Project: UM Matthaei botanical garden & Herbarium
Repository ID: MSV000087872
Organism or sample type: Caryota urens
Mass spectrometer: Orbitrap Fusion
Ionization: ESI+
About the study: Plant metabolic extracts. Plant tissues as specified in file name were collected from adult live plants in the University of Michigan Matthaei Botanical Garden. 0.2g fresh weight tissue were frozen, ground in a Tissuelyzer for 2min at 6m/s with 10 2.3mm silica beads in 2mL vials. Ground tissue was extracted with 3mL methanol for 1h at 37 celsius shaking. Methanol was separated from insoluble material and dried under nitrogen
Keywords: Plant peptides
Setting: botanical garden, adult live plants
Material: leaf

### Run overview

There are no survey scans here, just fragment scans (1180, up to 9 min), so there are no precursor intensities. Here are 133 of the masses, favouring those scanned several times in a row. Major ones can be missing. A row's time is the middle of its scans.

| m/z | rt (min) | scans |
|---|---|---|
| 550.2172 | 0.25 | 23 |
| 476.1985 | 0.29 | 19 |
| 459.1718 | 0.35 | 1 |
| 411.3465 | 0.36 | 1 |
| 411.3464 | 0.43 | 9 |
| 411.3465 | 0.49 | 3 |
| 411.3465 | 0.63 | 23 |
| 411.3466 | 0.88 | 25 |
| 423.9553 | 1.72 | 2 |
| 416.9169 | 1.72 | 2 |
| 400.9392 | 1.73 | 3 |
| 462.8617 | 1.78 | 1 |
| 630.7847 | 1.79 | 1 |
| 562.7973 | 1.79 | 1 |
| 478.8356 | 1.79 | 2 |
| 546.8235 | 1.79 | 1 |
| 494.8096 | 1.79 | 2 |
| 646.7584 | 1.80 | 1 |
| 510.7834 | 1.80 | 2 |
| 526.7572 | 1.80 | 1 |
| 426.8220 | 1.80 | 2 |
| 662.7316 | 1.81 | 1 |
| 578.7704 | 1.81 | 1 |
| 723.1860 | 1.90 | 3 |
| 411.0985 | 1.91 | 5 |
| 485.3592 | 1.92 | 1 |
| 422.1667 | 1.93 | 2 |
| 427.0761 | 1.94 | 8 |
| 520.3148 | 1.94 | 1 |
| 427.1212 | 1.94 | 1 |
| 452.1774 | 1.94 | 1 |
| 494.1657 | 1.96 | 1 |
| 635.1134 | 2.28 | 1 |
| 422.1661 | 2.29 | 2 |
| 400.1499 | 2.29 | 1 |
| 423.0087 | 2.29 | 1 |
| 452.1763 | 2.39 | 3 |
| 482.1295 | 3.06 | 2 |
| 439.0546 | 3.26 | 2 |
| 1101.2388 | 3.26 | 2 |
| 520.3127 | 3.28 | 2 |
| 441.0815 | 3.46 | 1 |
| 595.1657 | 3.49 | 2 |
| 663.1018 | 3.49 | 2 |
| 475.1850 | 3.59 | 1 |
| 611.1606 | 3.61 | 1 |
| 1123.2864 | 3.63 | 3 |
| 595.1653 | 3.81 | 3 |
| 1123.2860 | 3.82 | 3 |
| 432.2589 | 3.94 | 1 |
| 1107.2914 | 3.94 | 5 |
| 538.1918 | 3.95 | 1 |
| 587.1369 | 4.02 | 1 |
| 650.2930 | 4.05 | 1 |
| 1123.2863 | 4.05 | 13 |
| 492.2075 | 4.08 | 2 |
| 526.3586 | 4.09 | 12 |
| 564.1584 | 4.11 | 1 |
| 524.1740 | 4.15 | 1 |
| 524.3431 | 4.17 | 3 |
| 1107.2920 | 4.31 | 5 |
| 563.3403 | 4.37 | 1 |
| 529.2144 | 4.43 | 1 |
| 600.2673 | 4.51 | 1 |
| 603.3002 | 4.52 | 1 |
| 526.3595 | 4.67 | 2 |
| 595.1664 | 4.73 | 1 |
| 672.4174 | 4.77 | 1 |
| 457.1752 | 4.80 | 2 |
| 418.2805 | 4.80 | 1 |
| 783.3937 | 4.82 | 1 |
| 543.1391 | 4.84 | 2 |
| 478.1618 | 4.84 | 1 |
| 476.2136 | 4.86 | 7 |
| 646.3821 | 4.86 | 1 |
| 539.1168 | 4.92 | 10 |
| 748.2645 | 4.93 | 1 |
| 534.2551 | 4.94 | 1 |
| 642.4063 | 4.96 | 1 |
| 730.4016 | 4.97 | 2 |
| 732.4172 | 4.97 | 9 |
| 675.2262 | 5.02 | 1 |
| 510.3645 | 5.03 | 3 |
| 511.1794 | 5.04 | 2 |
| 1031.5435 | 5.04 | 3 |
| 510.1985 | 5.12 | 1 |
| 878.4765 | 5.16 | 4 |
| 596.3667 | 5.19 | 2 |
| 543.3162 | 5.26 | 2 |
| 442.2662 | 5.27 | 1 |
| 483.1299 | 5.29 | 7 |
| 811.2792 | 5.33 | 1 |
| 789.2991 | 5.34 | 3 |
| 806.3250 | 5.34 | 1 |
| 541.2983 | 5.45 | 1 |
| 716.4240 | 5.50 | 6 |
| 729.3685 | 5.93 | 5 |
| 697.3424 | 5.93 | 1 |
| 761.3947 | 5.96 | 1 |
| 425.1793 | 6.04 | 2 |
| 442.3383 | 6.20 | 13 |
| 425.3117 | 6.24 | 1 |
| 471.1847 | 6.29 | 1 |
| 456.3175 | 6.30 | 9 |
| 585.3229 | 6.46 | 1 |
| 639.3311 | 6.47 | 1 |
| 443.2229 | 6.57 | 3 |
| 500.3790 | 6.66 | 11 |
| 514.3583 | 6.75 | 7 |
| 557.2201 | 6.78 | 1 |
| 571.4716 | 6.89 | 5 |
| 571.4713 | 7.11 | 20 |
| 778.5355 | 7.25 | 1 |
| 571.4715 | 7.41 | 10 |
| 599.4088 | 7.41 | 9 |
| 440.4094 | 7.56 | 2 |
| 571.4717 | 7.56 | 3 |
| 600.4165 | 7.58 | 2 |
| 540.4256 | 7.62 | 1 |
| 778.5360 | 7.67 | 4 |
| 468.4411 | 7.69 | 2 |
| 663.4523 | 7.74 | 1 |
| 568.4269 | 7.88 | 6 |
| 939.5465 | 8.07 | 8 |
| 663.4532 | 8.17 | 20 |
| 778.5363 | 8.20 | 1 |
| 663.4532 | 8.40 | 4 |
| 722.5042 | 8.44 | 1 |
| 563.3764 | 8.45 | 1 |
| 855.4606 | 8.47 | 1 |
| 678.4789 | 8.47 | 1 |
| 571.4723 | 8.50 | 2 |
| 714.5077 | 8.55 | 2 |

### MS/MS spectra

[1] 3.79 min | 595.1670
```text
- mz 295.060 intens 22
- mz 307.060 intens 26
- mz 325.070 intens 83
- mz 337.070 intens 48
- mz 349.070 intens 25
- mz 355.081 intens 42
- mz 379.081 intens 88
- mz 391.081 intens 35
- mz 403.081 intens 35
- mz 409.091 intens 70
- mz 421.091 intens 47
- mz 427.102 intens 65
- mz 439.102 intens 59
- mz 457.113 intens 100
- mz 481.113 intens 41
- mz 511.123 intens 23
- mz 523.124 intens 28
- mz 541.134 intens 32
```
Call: Neutral formula C27H30O15 ([M+H]+); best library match Vicenin 2, SMILES O=c1cc(-c2ccc(O)cc2)oc2c(C3OC(CO)C(O)C(O)C3O)c(O)c(C3OC(CO)C(O)C(O)C3O)c(O)c12. Compound class: Phenylpropanoids and polyketides > Flavonoids.
Peaks:
- 541.134 C27H25O12+
- 523.124 C27H23O11+
- 511.123 C26H23O11+
- 481.113 C25H21O10+
- 457.113 C23H21O10+
- 427.102 C22H19O9+
- 355.081 C19H15O7+
- 337.070 C19H13O6+
- 325.070 C18H13O6+
- 307.060 C18H11O5+
- 295.060 C17H11O5+

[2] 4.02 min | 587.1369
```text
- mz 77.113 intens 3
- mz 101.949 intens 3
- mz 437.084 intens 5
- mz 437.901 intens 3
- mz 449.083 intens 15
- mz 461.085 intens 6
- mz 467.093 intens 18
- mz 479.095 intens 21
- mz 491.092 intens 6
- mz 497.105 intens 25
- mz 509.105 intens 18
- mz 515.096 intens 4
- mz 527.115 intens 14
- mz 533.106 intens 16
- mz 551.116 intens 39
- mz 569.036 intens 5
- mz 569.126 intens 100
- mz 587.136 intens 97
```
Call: [M+Na]+ of C26H28O14. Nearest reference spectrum Schaftoside, Oc1ccc(-c2cc(=O)c3c(O)c(C4OC(CO)C(O)C(O)C4O)c(O)c(C4OCC(O)C(O)C4O)c3o2)cc1; the fit is partial, so an isomer is as likely. Alternative with the same formula: Isoschaftoside (O=c1cc(-c2ccc(O)cc2)oc2c(C3OC(CO)C(O)C(O)C3O)c(O)c(C3OCC(O)C(O)C3O)c(O)c12). Class: Phenylpropanoids and polyketides > Flavonoids.
Peaks:
- 587.136 precursor
- 569.126 C26H26NaO13+
- 527.115 C24H24NaO12+
- 509.105 C24H22NaO11+
- 497.105 C23H22NaO11+
- 467.093 C22H20NaO10+
- 449.083 C22H18NaO9+
- 437.084 C21H18NaO9+

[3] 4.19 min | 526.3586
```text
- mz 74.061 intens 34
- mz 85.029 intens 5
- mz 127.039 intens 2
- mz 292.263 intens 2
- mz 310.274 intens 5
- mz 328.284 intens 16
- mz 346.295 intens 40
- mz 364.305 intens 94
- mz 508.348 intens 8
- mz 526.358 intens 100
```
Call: C25H52NO10+; most likely C25H51NO10 as [M+H]+. No structure assigned. Estimated probability 0.91.
Peaks:
- 526.358 precursor
- 508.348 C25H50NO9+
- 364.305 C19H42NO5+
- 346.295 C19H40NO4+
- 328.284 C19H38NO3+
- 85.029 C4H5O2+
- 74.061 C3H8NO+

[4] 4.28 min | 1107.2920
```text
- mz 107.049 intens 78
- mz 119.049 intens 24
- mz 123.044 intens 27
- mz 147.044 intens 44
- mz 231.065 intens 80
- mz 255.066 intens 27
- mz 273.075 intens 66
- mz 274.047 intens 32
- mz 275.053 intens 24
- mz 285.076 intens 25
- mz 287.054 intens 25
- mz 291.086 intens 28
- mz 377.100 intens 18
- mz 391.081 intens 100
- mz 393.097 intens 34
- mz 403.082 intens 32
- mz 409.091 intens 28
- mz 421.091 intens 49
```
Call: C60H51O21+; most likely C60H50O21 as [M+H]+. No structure assigned. Estimated probability 0.78. Class: Flavonoids.
Ranked candidates for C60H50O21 [M+H]+:
- Oc1ccc(C2Oc3c(c(O)cc(O)c3C3c4c(O)cc(O)c(C5c6c(O)cc(O)c(C7c8c(O)cc(O)cc8OC(c8ccc(O)cc8)C7O)c6OC(c6ccc(O)cc6)C5O)c4OC(c4ccc(O)cc4)C3O)C(O)C2O)cc1 35%
- something else 65%
Peaks:
- 421.091 C23H17O8+
- 409.091 C22H17O8+
- 403.082 C23H15O7+
- 393.097 C22H17O7+
- 391.081 C22H15O7+
- 377.100 C22H17O6+
- 291.086 C15H15O6+
- 287.054 C15H11O6+
- 285.076 C16H13O5+
- 274.047 C14H10O6+•
- 273.075 C15H13O5+
- 255.066 C15H11O4+
- 231.065 C13H11O4+
- 147.044 C9H7O2+
- 123.044 C7H7O2+
- 119.049 C8H7O+
- 107.049 C7H7O+

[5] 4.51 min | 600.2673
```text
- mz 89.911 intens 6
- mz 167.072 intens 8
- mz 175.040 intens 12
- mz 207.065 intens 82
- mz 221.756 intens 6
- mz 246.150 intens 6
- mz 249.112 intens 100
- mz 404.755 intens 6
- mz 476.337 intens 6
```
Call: Tentatively Lyoniresinol 9'-glucoside, COc1cc(C2c3c(cc(OC)c(O)c3OC)CC(CO)C2COC2OC(CO)C(O)C(O)C2O)cc(OC)c1O or a related isomer (C28H38O13, [M+NH4]+). Estimated probability 0.65. Class: Lignan glycosides.
Peaks:
- 249.112 C14H17O4+
- 246.150 C15H20NO2+
- 207.065 C11H11O4+
- 175.040 C10H7O3+

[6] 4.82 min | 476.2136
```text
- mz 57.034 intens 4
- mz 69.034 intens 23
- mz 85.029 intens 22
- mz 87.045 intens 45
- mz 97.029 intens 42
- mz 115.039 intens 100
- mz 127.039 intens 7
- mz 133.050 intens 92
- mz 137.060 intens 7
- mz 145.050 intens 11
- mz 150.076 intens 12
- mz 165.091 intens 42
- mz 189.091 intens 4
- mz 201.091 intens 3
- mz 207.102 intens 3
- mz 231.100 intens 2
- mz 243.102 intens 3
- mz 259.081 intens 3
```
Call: Level 3: related to the [M+NH4]+ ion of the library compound, CC(C)=CCc1cc(OC2OC(COC3OCC(O)(CO)C3O)C(O)C(O)C2O)ccc1O, with -CH2 (-14.0157 Da). 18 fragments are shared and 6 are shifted. That gives C21H30O11 ([M+NH4]+). Probably one CH2 fewer (demethylated form or lower homolog); the site is not known. Treat the relationship as a lead only.
Peaks:
- 259.081 C11H15O7+
- 243.102 C15H15O3+
- 207.102 C12H15O3+
- 189.091 C12H13O2+
- 165.091 C10H13O2+
- 150.076 C5H12NO4+
- 145.050 C6H9O4+
- 133.050 C5H9O4+
- 127.039 C6H7O3+
- 115.039 C5H7O3+
- 97.029 C5H5O2+
- 87.045 C4H7O2+
- 85.029 C4H5O2+
- 69.034 C4H5O+
- 57.034 C3H5O+

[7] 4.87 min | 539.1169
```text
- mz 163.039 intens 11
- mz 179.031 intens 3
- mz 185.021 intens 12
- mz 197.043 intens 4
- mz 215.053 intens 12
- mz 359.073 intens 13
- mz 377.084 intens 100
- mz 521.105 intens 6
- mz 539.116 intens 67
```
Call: [M+Na]+ of Isochlorogenic acid A (C25H24O12); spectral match. O=C(C=Cc1ccc(O)c(O)c1)OC1CC(O)(C(=O)O)CC(OC(=O)C=Cc2ccc(O)c(O)c2)C1O. Compound class: Organic oxygen compounds / Organooxygen compounds.
Peaks:
- 539.116 precursor
- 521.105 C25H22NaO11+
- 377.084 C16H18NaO9+
- 359.073 C16H16NaO8+
- 215.053 C7H12NaO6+
- 197.043 C7H10NaO5+
- 185.021 C9H6NaO3+
- 179.031 C7H8NaO4+
- 163.039 C9H7O3+ caffeoyl acylium

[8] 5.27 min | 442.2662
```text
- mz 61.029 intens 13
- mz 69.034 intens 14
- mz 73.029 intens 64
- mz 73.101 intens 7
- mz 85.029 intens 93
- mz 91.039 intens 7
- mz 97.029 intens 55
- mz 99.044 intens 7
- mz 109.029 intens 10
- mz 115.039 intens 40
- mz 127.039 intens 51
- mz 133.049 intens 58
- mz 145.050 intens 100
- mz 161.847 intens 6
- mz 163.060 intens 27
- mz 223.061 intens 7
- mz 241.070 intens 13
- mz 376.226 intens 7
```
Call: Neutral formula C19H36O10 ([M+NH4]+); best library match 2-octoxy-6-[[(2S,3R,4S,5R)-3,4,5-trihydroxyoxan-2-yl]oxymethyl]oxane-3,4,5-triol, SMILES CCCCCCCCOC1OC(COC2OCC(O)C(O)C2O)C(O)C(O)C1O. Isomers are not excluded. Compound class: Fatty Acyls.
Peaks:
- 241.070 C11H13O6+
- 223.061 C11H11O5+
- 163.060 C6H11O5+
- 145.050 C6H9O4+
- 133.049 C5H9O4+
- 127.039 C6H7O3+
- 115.039 C5H7O3+
- 109.029 C6H5O2+
- 99.044 C5H7O2+
- 97.029 C5H5O2+
- 91.039 C3H7O3+
- 85.029 C4H5O2+
- 73.029 C3H5O2+
- 69.034 C4H5O+
- 61.029 C2H5O2+

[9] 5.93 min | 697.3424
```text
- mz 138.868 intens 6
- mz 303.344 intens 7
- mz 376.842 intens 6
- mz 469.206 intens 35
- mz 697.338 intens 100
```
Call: Tentatively the lipid MGDG 24:4;O4 (C33H54O14, [M+Na]+). This ion alone may not settle the call. Estimated probability 0.61.

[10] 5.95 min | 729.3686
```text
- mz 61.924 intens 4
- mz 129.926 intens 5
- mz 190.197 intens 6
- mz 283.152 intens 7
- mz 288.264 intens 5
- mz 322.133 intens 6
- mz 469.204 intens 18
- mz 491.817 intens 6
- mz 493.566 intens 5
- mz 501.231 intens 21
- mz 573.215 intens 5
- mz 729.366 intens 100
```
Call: Formula only (level 4): C39H46F2N8O4, [M+H]+.
Peaks:
- 729.366 precursor
- 573.215 C29H27F2N8O3+
- 288.264 C15H34N3O2+
- 190.197 C11H25FN+

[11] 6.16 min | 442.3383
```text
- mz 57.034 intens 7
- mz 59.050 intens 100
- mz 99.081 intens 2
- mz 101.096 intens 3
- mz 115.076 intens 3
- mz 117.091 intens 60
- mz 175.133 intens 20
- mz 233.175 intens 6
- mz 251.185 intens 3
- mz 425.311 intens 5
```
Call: Likely PPG (7), CC(O)COC(C)COC(C)COC(C)COC(C)COC(C)COC(C)CO (C21H44O8, [M+NH4]+). Estimated probability 0.86. Class: Organooxygen compounds.
Ranked candidates for C21H44O8 [M+NH4]+:
- PPG (7), CC(O)COC(C)COC(C)COC(C)COC(C)COC(C)COC(C)CO 86%
- CC(O)COCC(C)OCC(C)OCC(C)OCC(C)OCC(C)OCC(C)O 3%
- something else 11%
Peaks:
- 425.311 C21H45O8+
- 233.175 C12H25O4+
- 175.133 C9H19O3+
- 117.091 C6H13O2+
- 59.050 C3H7O+
- 57.034 C3H5O+

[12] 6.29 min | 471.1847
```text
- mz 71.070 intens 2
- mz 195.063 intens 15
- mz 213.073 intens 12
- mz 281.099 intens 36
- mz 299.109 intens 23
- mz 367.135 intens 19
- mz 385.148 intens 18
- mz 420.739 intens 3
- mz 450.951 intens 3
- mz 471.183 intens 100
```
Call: Likely CC(O)CC(=O)OC(C)CC(=O)OC(C)CC(=O)OC(C)CC(=O)OC(C)CC(=O)O (C20H32O11, [M+Na]+). Estimated probability 0.78. Class: Carboxylic acids and derivatives.
Ranked candidates for C20H32O11 [M+Na]+:
- CC(O)CC(=O)OC(C)CC(=O)OC(C)CC(=O)OC(C)CC(=O)OC(C)CC(=O)O 78%
- something else 22%
Peaks:
- 471.183 precursor
- 367.135 C16H24NaO8+
- 299.109 C12H20NaO7+
- 281.099 C12H18NaO6+
- 213.073 C8H14NaO5+
- 195.063 C8H12NaO4+

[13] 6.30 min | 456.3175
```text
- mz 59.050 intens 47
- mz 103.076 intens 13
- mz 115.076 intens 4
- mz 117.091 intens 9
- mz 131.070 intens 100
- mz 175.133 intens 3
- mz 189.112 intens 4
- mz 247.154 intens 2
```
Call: C21H46NO9+; most likely C21H42O9 as [M+NH4]+. No structure assigned. Estimated probability 0.99. Class: Organooxygen compounds.
Ranked candidates for C21H42O9 [M+NH4]+:
- CC(O)COC(C)COC(C)COC(C)COC(C)COC(C)COC(C)C(=O)O (in silico) 15%
- CC(O)COC(C)COC(C)COC(C)COC(C)COC(C)COCCC(=O)O 5%
- something else 80%
Peaks:
- 189.112 C9H17O4+
- 131.070 C6H11O3+
- 117.091 C6H13O2+
- 103.076 C5H11O2+
- 59.050 C3H7O+

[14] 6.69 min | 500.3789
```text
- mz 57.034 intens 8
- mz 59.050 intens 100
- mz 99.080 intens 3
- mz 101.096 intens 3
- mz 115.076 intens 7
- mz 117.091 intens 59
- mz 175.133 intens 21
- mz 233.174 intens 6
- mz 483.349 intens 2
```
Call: Likely PPG (8), CC(O)COC(C)COC(C)COC(C)COC(C)COC(C)COC(C)COC(C)CO (C24H50O9, [M+NH4]+). Estimated probability 0.72. Class: Organooxygen compounds.
Ranked candidates for C24H50O9 [M+NH4]+:
- PPG (8), CC(O)COC(C)COC(C)COC(C)COC(C)COC(C)COC(C)COC(C)CO 72%
- CC(O)COC(C)COC(C)COC(C)COCC(C)OCC(C)OCC(C)OCC(C)O 6%
- something else 22%
Peaks:
- 233.174 C12H25O4+
- 175.133 C9H19O3+
- 117.091 C6H13O2+
- 115.076 C6H11O2+
- 59.050 C3H7O+
- 57.034 C3H5O+

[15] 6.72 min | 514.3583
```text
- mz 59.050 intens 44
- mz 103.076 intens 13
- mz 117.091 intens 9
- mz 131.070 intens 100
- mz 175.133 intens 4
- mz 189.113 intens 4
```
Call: C24H52NO10+; most likely C24H48O10 as [M+NH4]+. No structure assigned. Estimated probability 0.98.
Ranked candidates for C24H48O10 [M+NH4]+:
- CC(O)COC(C)COC(C)COC(C)COC(C)COC(C)COC(C)COC(C)C(=O)O (in silico) 16%
- CC(O)COC(C)COC(C)COC(C)C(=O)OC(C)COC(C)COC(C)COC(C)CO 8%
- CC(O)COC(C)COC(C)COC(C)COC(C)COC(C)COC(C)COCCC(=O)O 4%
- something else 72%
Peaks:
- 189.113 C9H17O4+
- 131.070 C6H11O3+
- 117.091 C6H13O2+
- 103.076 C5H11O2+
- 59.050 C3H7O+

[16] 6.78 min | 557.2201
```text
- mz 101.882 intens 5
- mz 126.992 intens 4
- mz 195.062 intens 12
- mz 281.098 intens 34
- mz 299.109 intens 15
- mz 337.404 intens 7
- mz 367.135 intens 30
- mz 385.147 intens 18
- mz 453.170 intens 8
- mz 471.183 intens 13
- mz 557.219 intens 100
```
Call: Likely CC(O)CC(=O)OC(C)CC(=O)OC(C)CC(=O)OC(C)CC(=O)OC(C)CC(=O)OC(C)CC(=O)O (C24H38O13, [M+Na]+). Estimated probability 0.78. Class: Carboxylic acids and derivatives.
Ranked candidates for C24H38O13 [M+Na]+:
- CC(O)CC(=O)OC(C)CC(=O)OC(C)CC(=O)OC(C)CC(=O)OC(C)CC(=O)OC(C)CC(=O)O 78%
- something else 22%
Peaks:
- 557.219 precursor
- 471.183 C20H32NaO11+
- 385.147 C16H26NaO9+
- 367.135 C16H24NaO8+
- 299.109 C12H20NaO7+
- 281.098 C12H18NaO6+
- 195.062 C8H12NaO4+

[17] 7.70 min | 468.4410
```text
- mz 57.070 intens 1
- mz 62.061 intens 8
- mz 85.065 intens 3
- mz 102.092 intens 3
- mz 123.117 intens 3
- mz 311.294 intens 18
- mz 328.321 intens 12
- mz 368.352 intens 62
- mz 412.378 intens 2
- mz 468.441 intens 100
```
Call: [M+H]+ of C29H57NO3; probably CCCCCCCCCCCCCCCCCC(=O)OCCN1C(C)(C)CC(O)CC1(C)C or a near isomer. Estimated probability 0.72. Class: Fatty Acyls.
Peaks:
- 468.441 precursor
- 368.352 C23H46NO2+
- 328.321 C20H42NO2+
- 311.294 C20H39O2+
- 123.117 C9H15+
- 102.092 C5H12NO+
- 85.065 C5H9O+
- 62.061 C2H8NO+

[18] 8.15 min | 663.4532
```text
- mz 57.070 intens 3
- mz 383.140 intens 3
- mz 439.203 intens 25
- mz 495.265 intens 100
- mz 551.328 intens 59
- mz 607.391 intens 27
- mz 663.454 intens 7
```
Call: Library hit: Tris(2,4-di-tert-butylphenyl)phosphate; C42H63O4P; [M+H]+; CC(C)(C)c1ccc(OP(=O)(Oc2ccc(C(C)(C)C)cc2C(C)(C)C)Oc2ccc(C(C)(C)C)cc2C(C)(C)C)c(C(C)(C)C)c1. Belongs to Organic phosphoric acids and derivatives.
Peaks:
- 663.454 precursor
- 607.391 C38H56O4P+
- 551.328 C34H48O4P+
- 495.265 C30H40O4P+
- 439.203 C26H32O4P+
- 383.140 C22H24O4P+

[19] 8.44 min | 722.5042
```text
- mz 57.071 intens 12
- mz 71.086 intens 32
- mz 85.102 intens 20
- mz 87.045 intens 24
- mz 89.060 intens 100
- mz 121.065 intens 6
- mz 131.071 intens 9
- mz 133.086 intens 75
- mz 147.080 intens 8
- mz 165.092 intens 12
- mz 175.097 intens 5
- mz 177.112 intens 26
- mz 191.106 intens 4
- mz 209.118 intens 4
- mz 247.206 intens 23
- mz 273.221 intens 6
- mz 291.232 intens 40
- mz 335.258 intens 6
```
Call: Tentatively CCCCCCCCCc1ccc(OCCOCCOCCOCCOCCOCCOCCOCCOCCOCCOCCO)cc1 or a related isomer (C37H68O12, [M+NH4]+). Estimated probability 0.53. Class: Phenol ethers.
Ranked candidates for C37H68O12 [M+NH4]+:
- CCCCCCCCCc1ccc(OCCOCCOCCOCCOCCOCCOCCOCCOCCOCCOCCO)cc1 37%
- CCCCCCC(C)(C)c1ccc(OCCOCCOCCOCCOCCOCCOCCOCCOCCOCCOCCO)cc1 11%
- CCC(C)CCC(CC)c1ccc(OCCOCCOCCOCCOCCOCCOCCOCCOCCOCCOCCO)cc1 6%
- something else 46%
Peaks:
- 335.258 C21H35O3+
- 291.232 C19H31O2+
- 273.221 C19H29O+
- 247.206 C17H27O+
- 209.118 C12H17O3+
- 191.106 C12H15O2+
- 177.112 C8H17O4+
- 175.097 C8H15O4+
- 165.092 C10H13O2+
- 147.080 C10H11O+
- 133.086 C6H13O3+
- 131.071 C6H11O3+
- 121.065 C8H9O+
- 89.060 C4H9O2+
- 87.045 C4H7O2+
- 85.102 C6H13+
- 71.086 C5H11+
- 57.071 C4H9+

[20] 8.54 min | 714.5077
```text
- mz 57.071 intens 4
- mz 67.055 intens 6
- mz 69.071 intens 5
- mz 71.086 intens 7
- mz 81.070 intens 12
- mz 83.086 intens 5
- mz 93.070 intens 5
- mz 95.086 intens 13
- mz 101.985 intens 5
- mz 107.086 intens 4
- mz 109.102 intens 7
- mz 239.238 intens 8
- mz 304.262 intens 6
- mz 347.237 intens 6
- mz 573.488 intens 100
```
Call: phosphatidylethanolamine; PE 34:3; C39H72NO8P; [M+H]+.
Peaks:
- 573.488 C37H65O4+
- 347.237 C25H31O+
- 304.262 C20H34NO+
- 239.238 C16H31O+
- 109.102 C8H13+
- 107.086 C8H11+
- 95.086 C7H11+
- 93.070 C7H9+
- 83.086 C6H11+
- 81.070 C6H9+
- 71.086 C5H11+
- 69.071 C5H9+
- 67.055 C5H7+
- 57.071 C4H9+

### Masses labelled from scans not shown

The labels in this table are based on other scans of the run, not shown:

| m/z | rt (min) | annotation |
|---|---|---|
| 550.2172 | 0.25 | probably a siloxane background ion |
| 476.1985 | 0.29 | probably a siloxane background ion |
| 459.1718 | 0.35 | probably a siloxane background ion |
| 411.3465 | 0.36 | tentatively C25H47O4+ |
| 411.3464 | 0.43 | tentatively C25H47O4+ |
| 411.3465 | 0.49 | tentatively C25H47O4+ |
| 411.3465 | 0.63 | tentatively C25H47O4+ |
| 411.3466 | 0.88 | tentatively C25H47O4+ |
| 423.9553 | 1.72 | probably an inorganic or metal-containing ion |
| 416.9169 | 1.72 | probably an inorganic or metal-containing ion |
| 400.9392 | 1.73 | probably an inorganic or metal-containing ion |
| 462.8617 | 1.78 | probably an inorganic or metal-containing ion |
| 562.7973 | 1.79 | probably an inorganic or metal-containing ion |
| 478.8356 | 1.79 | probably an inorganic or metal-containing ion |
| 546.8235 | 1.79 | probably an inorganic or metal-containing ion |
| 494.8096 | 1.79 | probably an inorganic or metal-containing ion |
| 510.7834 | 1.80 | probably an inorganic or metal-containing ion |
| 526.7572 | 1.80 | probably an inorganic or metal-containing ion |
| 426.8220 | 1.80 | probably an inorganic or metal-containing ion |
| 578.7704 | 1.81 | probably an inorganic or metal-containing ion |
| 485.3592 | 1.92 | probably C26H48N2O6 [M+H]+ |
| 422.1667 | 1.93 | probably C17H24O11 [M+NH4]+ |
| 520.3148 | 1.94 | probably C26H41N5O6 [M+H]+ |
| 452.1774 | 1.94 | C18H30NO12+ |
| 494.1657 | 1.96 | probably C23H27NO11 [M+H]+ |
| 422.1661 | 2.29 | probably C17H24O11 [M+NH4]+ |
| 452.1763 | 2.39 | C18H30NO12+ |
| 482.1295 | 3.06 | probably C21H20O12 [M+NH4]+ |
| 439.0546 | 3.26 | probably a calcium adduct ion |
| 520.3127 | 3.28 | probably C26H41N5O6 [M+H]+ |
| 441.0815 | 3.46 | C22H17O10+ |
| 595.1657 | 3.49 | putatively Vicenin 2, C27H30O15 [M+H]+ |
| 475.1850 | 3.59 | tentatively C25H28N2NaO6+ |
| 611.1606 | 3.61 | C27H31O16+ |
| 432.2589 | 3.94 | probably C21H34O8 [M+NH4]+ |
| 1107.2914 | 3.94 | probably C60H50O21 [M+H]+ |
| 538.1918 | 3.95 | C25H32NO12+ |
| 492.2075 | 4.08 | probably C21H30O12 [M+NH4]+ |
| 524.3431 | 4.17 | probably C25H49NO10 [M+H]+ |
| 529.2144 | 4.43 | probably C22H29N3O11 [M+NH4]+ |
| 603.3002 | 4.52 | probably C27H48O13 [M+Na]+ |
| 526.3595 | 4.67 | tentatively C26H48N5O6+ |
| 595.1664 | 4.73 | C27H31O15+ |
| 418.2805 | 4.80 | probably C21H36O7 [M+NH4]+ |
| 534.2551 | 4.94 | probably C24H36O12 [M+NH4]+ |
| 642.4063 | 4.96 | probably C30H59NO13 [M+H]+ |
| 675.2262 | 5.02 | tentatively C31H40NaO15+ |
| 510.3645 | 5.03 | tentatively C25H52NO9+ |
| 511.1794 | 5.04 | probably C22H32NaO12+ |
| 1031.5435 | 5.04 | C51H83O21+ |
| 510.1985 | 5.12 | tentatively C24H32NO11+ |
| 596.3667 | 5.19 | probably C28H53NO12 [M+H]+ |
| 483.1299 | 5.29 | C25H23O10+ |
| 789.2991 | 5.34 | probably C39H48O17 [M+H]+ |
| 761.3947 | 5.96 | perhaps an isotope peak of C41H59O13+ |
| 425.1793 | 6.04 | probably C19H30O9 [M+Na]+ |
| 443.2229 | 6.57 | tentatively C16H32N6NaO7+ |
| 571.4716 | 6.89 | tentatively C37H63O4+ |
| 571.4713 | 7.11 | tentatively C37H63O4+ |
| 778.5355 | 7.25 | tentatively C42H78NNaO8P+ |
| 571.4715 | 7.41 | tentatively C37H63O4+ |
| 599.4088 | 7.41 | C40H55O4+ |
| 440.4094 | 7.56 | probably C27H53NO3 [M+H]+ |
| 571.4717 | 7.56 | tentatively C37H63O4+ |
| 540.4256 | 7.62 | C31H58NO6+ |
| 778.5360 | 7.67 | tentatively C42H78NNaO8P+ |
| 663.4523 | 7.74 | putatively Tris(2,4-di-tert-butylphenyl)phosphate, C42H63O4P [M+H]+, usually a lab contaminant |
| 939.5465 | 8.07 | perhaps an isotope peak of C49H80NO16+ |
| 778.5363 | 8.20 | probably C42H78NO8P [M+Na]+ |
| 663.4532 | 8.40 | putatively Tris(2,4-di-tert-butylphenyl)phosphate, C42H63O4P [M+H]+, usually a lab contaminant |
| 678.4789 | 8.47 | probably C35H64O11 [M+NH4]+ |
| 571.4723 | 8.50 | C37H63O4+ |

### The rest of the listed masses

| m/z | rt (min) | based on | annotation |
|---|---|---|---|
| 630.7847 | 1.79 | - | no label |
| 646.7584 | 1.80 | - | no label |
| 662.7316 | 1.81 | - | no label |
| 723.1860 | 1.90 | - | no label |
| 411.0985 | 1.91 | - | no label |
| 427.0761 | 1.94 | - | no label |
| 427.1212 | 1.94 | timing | probably [M+Na]+ of the molecule that gives 422.1667 (C17H24O11) |
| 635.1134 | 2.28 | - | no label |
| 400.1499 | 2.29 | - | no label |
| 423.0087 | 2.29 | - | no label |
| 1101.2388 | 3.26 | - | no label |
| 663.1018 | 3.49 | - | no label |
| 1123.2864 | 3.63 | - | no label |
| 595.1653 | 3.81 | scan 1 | putatively Vicenin 2, C27H30O15 [M+H]+ |
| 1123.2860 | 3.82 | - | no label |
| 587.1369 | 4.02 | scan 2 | tentatively Schaftoside or an isomer, C26H28O14 [M+Na]+ |
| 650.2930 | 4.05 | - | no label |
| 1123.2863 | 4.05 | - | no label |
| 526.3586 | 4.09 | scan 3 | probably C25H51NO10 [M+H]+ |
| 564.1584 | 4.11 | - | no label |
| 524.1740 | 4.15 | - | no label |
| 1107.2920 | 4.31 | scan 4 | probably C60H50O21 [M+H]+ |
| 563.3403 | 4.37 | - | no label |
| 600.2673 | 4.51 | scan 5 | tentatively Lyoniresinol 9'-glucoside or an isomer, C28H38O13 [M+NH4]+ |
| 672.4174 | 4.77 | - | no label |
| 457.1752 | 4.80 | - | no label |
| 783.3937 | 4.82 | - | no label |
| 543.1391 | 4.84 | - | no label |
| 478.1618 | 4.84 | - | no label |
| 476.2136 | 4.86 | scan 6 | probably C21H30O11 [M+NH4]+ |
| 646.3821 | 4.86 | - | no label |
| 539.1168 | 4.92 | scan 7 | putatively Isochlorogenic acid A, C25H24O12 [M+Na]+ |
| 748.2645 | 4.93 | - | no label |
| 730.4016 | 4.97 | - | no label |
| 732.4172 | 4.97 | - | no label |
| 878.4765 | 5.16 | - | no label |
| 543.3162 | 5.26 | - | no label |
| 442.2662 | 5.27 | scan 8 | putatively 2-octoxy-6-[[(2S,3R,4S,5R)-3,4,5-trihydroxyoxan-2-yl]oxymethyl]oxane-3,4,5-triol or an isomer, C19H36O10 [M+NH4]+ |
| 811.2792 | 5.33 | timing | probably [M+Na]+ of the molecule that gives 789.2991 (C39H48O17) |
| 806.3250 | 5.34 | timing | probably [M+NH4]+ of the molecule that gives 789.2991 (C39H48O17) |
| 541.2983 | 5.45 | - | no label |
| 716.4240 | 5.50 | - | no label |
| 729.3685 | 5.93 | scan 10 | probably C39H46F2N8O4 [M+H]+ |
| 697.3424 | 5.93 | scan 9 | tentatively MGDG 24:4;O4, C33H54O14 [M+Na]+ |
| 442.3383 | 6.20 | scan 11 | likely PPG (7), C21H44O8 [M+NH4]+, usually a lab contaminant |
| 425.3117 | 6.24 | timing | probably [M+H]+ of the molecule that gives 442.3383 (likely PPG (7)), usually a lab contaminant |
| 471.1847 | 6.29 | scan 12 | likely CC(O)CC(=O)OC(C)CC(=O)OC(C)CC(=O)OC(C)CC(=O)OC(C)CC(=O)O, C20H32O11 [M+Na]+ |
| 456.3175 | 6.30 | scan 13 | probably C21H42O9 [M+NH4]+ |
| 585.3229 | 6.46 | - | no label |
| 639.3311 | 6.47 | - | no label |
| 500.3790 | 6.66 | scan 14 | likely PPG (8), C24H50O9 [M+NH4]+, usually a lab contaminant |
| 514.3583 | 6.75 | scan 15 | probably C24H48O10 [M+NH4]+ |
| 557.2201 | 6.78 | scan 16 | likely CC(O)CC(=O)OC(C)CC(=O)OC(C)CC(=O)OC(C)CC(=O)OC(C)CC(=O)OC(C)CC(=O)O, C24H38O13 [M+Na]+, usually a lab contaminant |
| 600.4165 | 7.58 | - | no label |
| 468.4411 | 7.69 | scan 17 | likely CCCCCCCCCCCCCCCCCC(=O)OCCN1C(C)(C)CC(O)CC1(C)C or an isomer, C29H57NO3 [M+H]+, usually a lab contaminant |
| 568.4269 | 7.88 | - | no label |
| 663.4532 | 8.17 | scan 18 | putatively Tris(2,4-di-tert-butylphenyl)phosphate, C42H63O4P [M+H]+, usually a lab contaminant |
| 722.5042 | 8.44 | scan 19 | tentatively CCCCCCCCCc1ccc(OCCOCCOCCOCCOCCOCCOCCOCCOCCOCCOCCO)cc1 or an isomer, C37H68O12 [M+NH4]+, usually a lab contaminant |
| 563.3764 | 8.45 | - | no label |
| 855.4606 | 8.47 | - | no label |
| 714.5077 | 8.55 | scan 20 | PE 34:3, C39H72NO8P [M+H]+ |

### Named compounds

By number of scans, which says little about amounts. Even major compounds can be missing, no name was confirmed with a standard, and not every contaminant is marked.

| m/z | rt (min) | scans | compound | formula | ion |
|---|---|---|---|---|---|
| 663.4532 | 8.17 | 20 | putatively Tris(2,4-di-tert-butylphenyl)phosphate, usually a lab contaminant | C42H63O4P | [M+H]+ |
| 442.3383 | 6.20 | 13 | likely PPG (7), usually a lab contaminant | C21H44O8 | [M+NH4]+ |
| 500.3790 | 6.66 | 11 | likely PPG (8), usually a lab contaminant | C24H50O9 | [M+NH4]+ |
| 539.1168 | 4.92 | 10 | putatively Isochlorogenic acid A | C25H24O12 | [M+Na]+ |
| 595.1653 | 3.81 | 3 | putatively Vicenin 2 | C27H30O15 | [M+H]+ |
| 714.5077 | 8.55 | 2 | PE 34:3 | C39H72NO8P | [M+H]+ |
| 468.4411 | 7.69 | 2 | likely CCCCCCCCCCCCCCCCCC(=O)OCCN1C(C)(C)CC(O)CC1(C)C or an isomer, usually a lab contaminant | C29H57NO3 | [M+H]+ |
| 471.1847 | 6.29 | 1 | likely CC(O)CC(=O)OC(C)CC(=O)OC(C)CC(=O)OC(C)CC(=O)OC(C)CC(=O)O | C20H32O11 | [M+Na]+ |
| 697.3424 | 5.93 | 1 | tentatively MGDG 24:4;O4 | C33H54O14 | [M+Na]+ |
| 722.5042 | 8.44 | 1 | tentatively CCCCCCCCCc1ccc(OCCOCCOCCOCCOCCOCCOCCOCCOCCOCCOCCO)cc1 or an isomer, usually a lab contaminant | C37H68O12 | [M+NH4]+ |
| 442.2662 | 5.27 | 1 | putatively 2-octoxy-6-[[(2S,3R,4S,5R)-3,4,5-trihydroxyoxan-2-yl]oxymethyl]oxane-3,4,5-triol or an isomer | C19H36O10 | [M+NH4]+ |
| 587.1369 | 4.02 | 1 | tentatively Schaftoside or an isomer | C26H28O14 | [M+Na]+ |
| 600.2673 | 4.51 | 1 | tentatively Lyoniresinol 9'-glucoside or an isomer | C28H38O13 | [M+NH4]+ |
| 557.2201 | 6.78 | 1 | likely CC(O)CC(=O)OC(C)CC(=O)OC(C)CC(=O)OC(C)CC(=O)OC(C)CC(=O)OC(C)CC(=O)O, usually a lab contaminant | C24H38O13 | [M+Na]+ |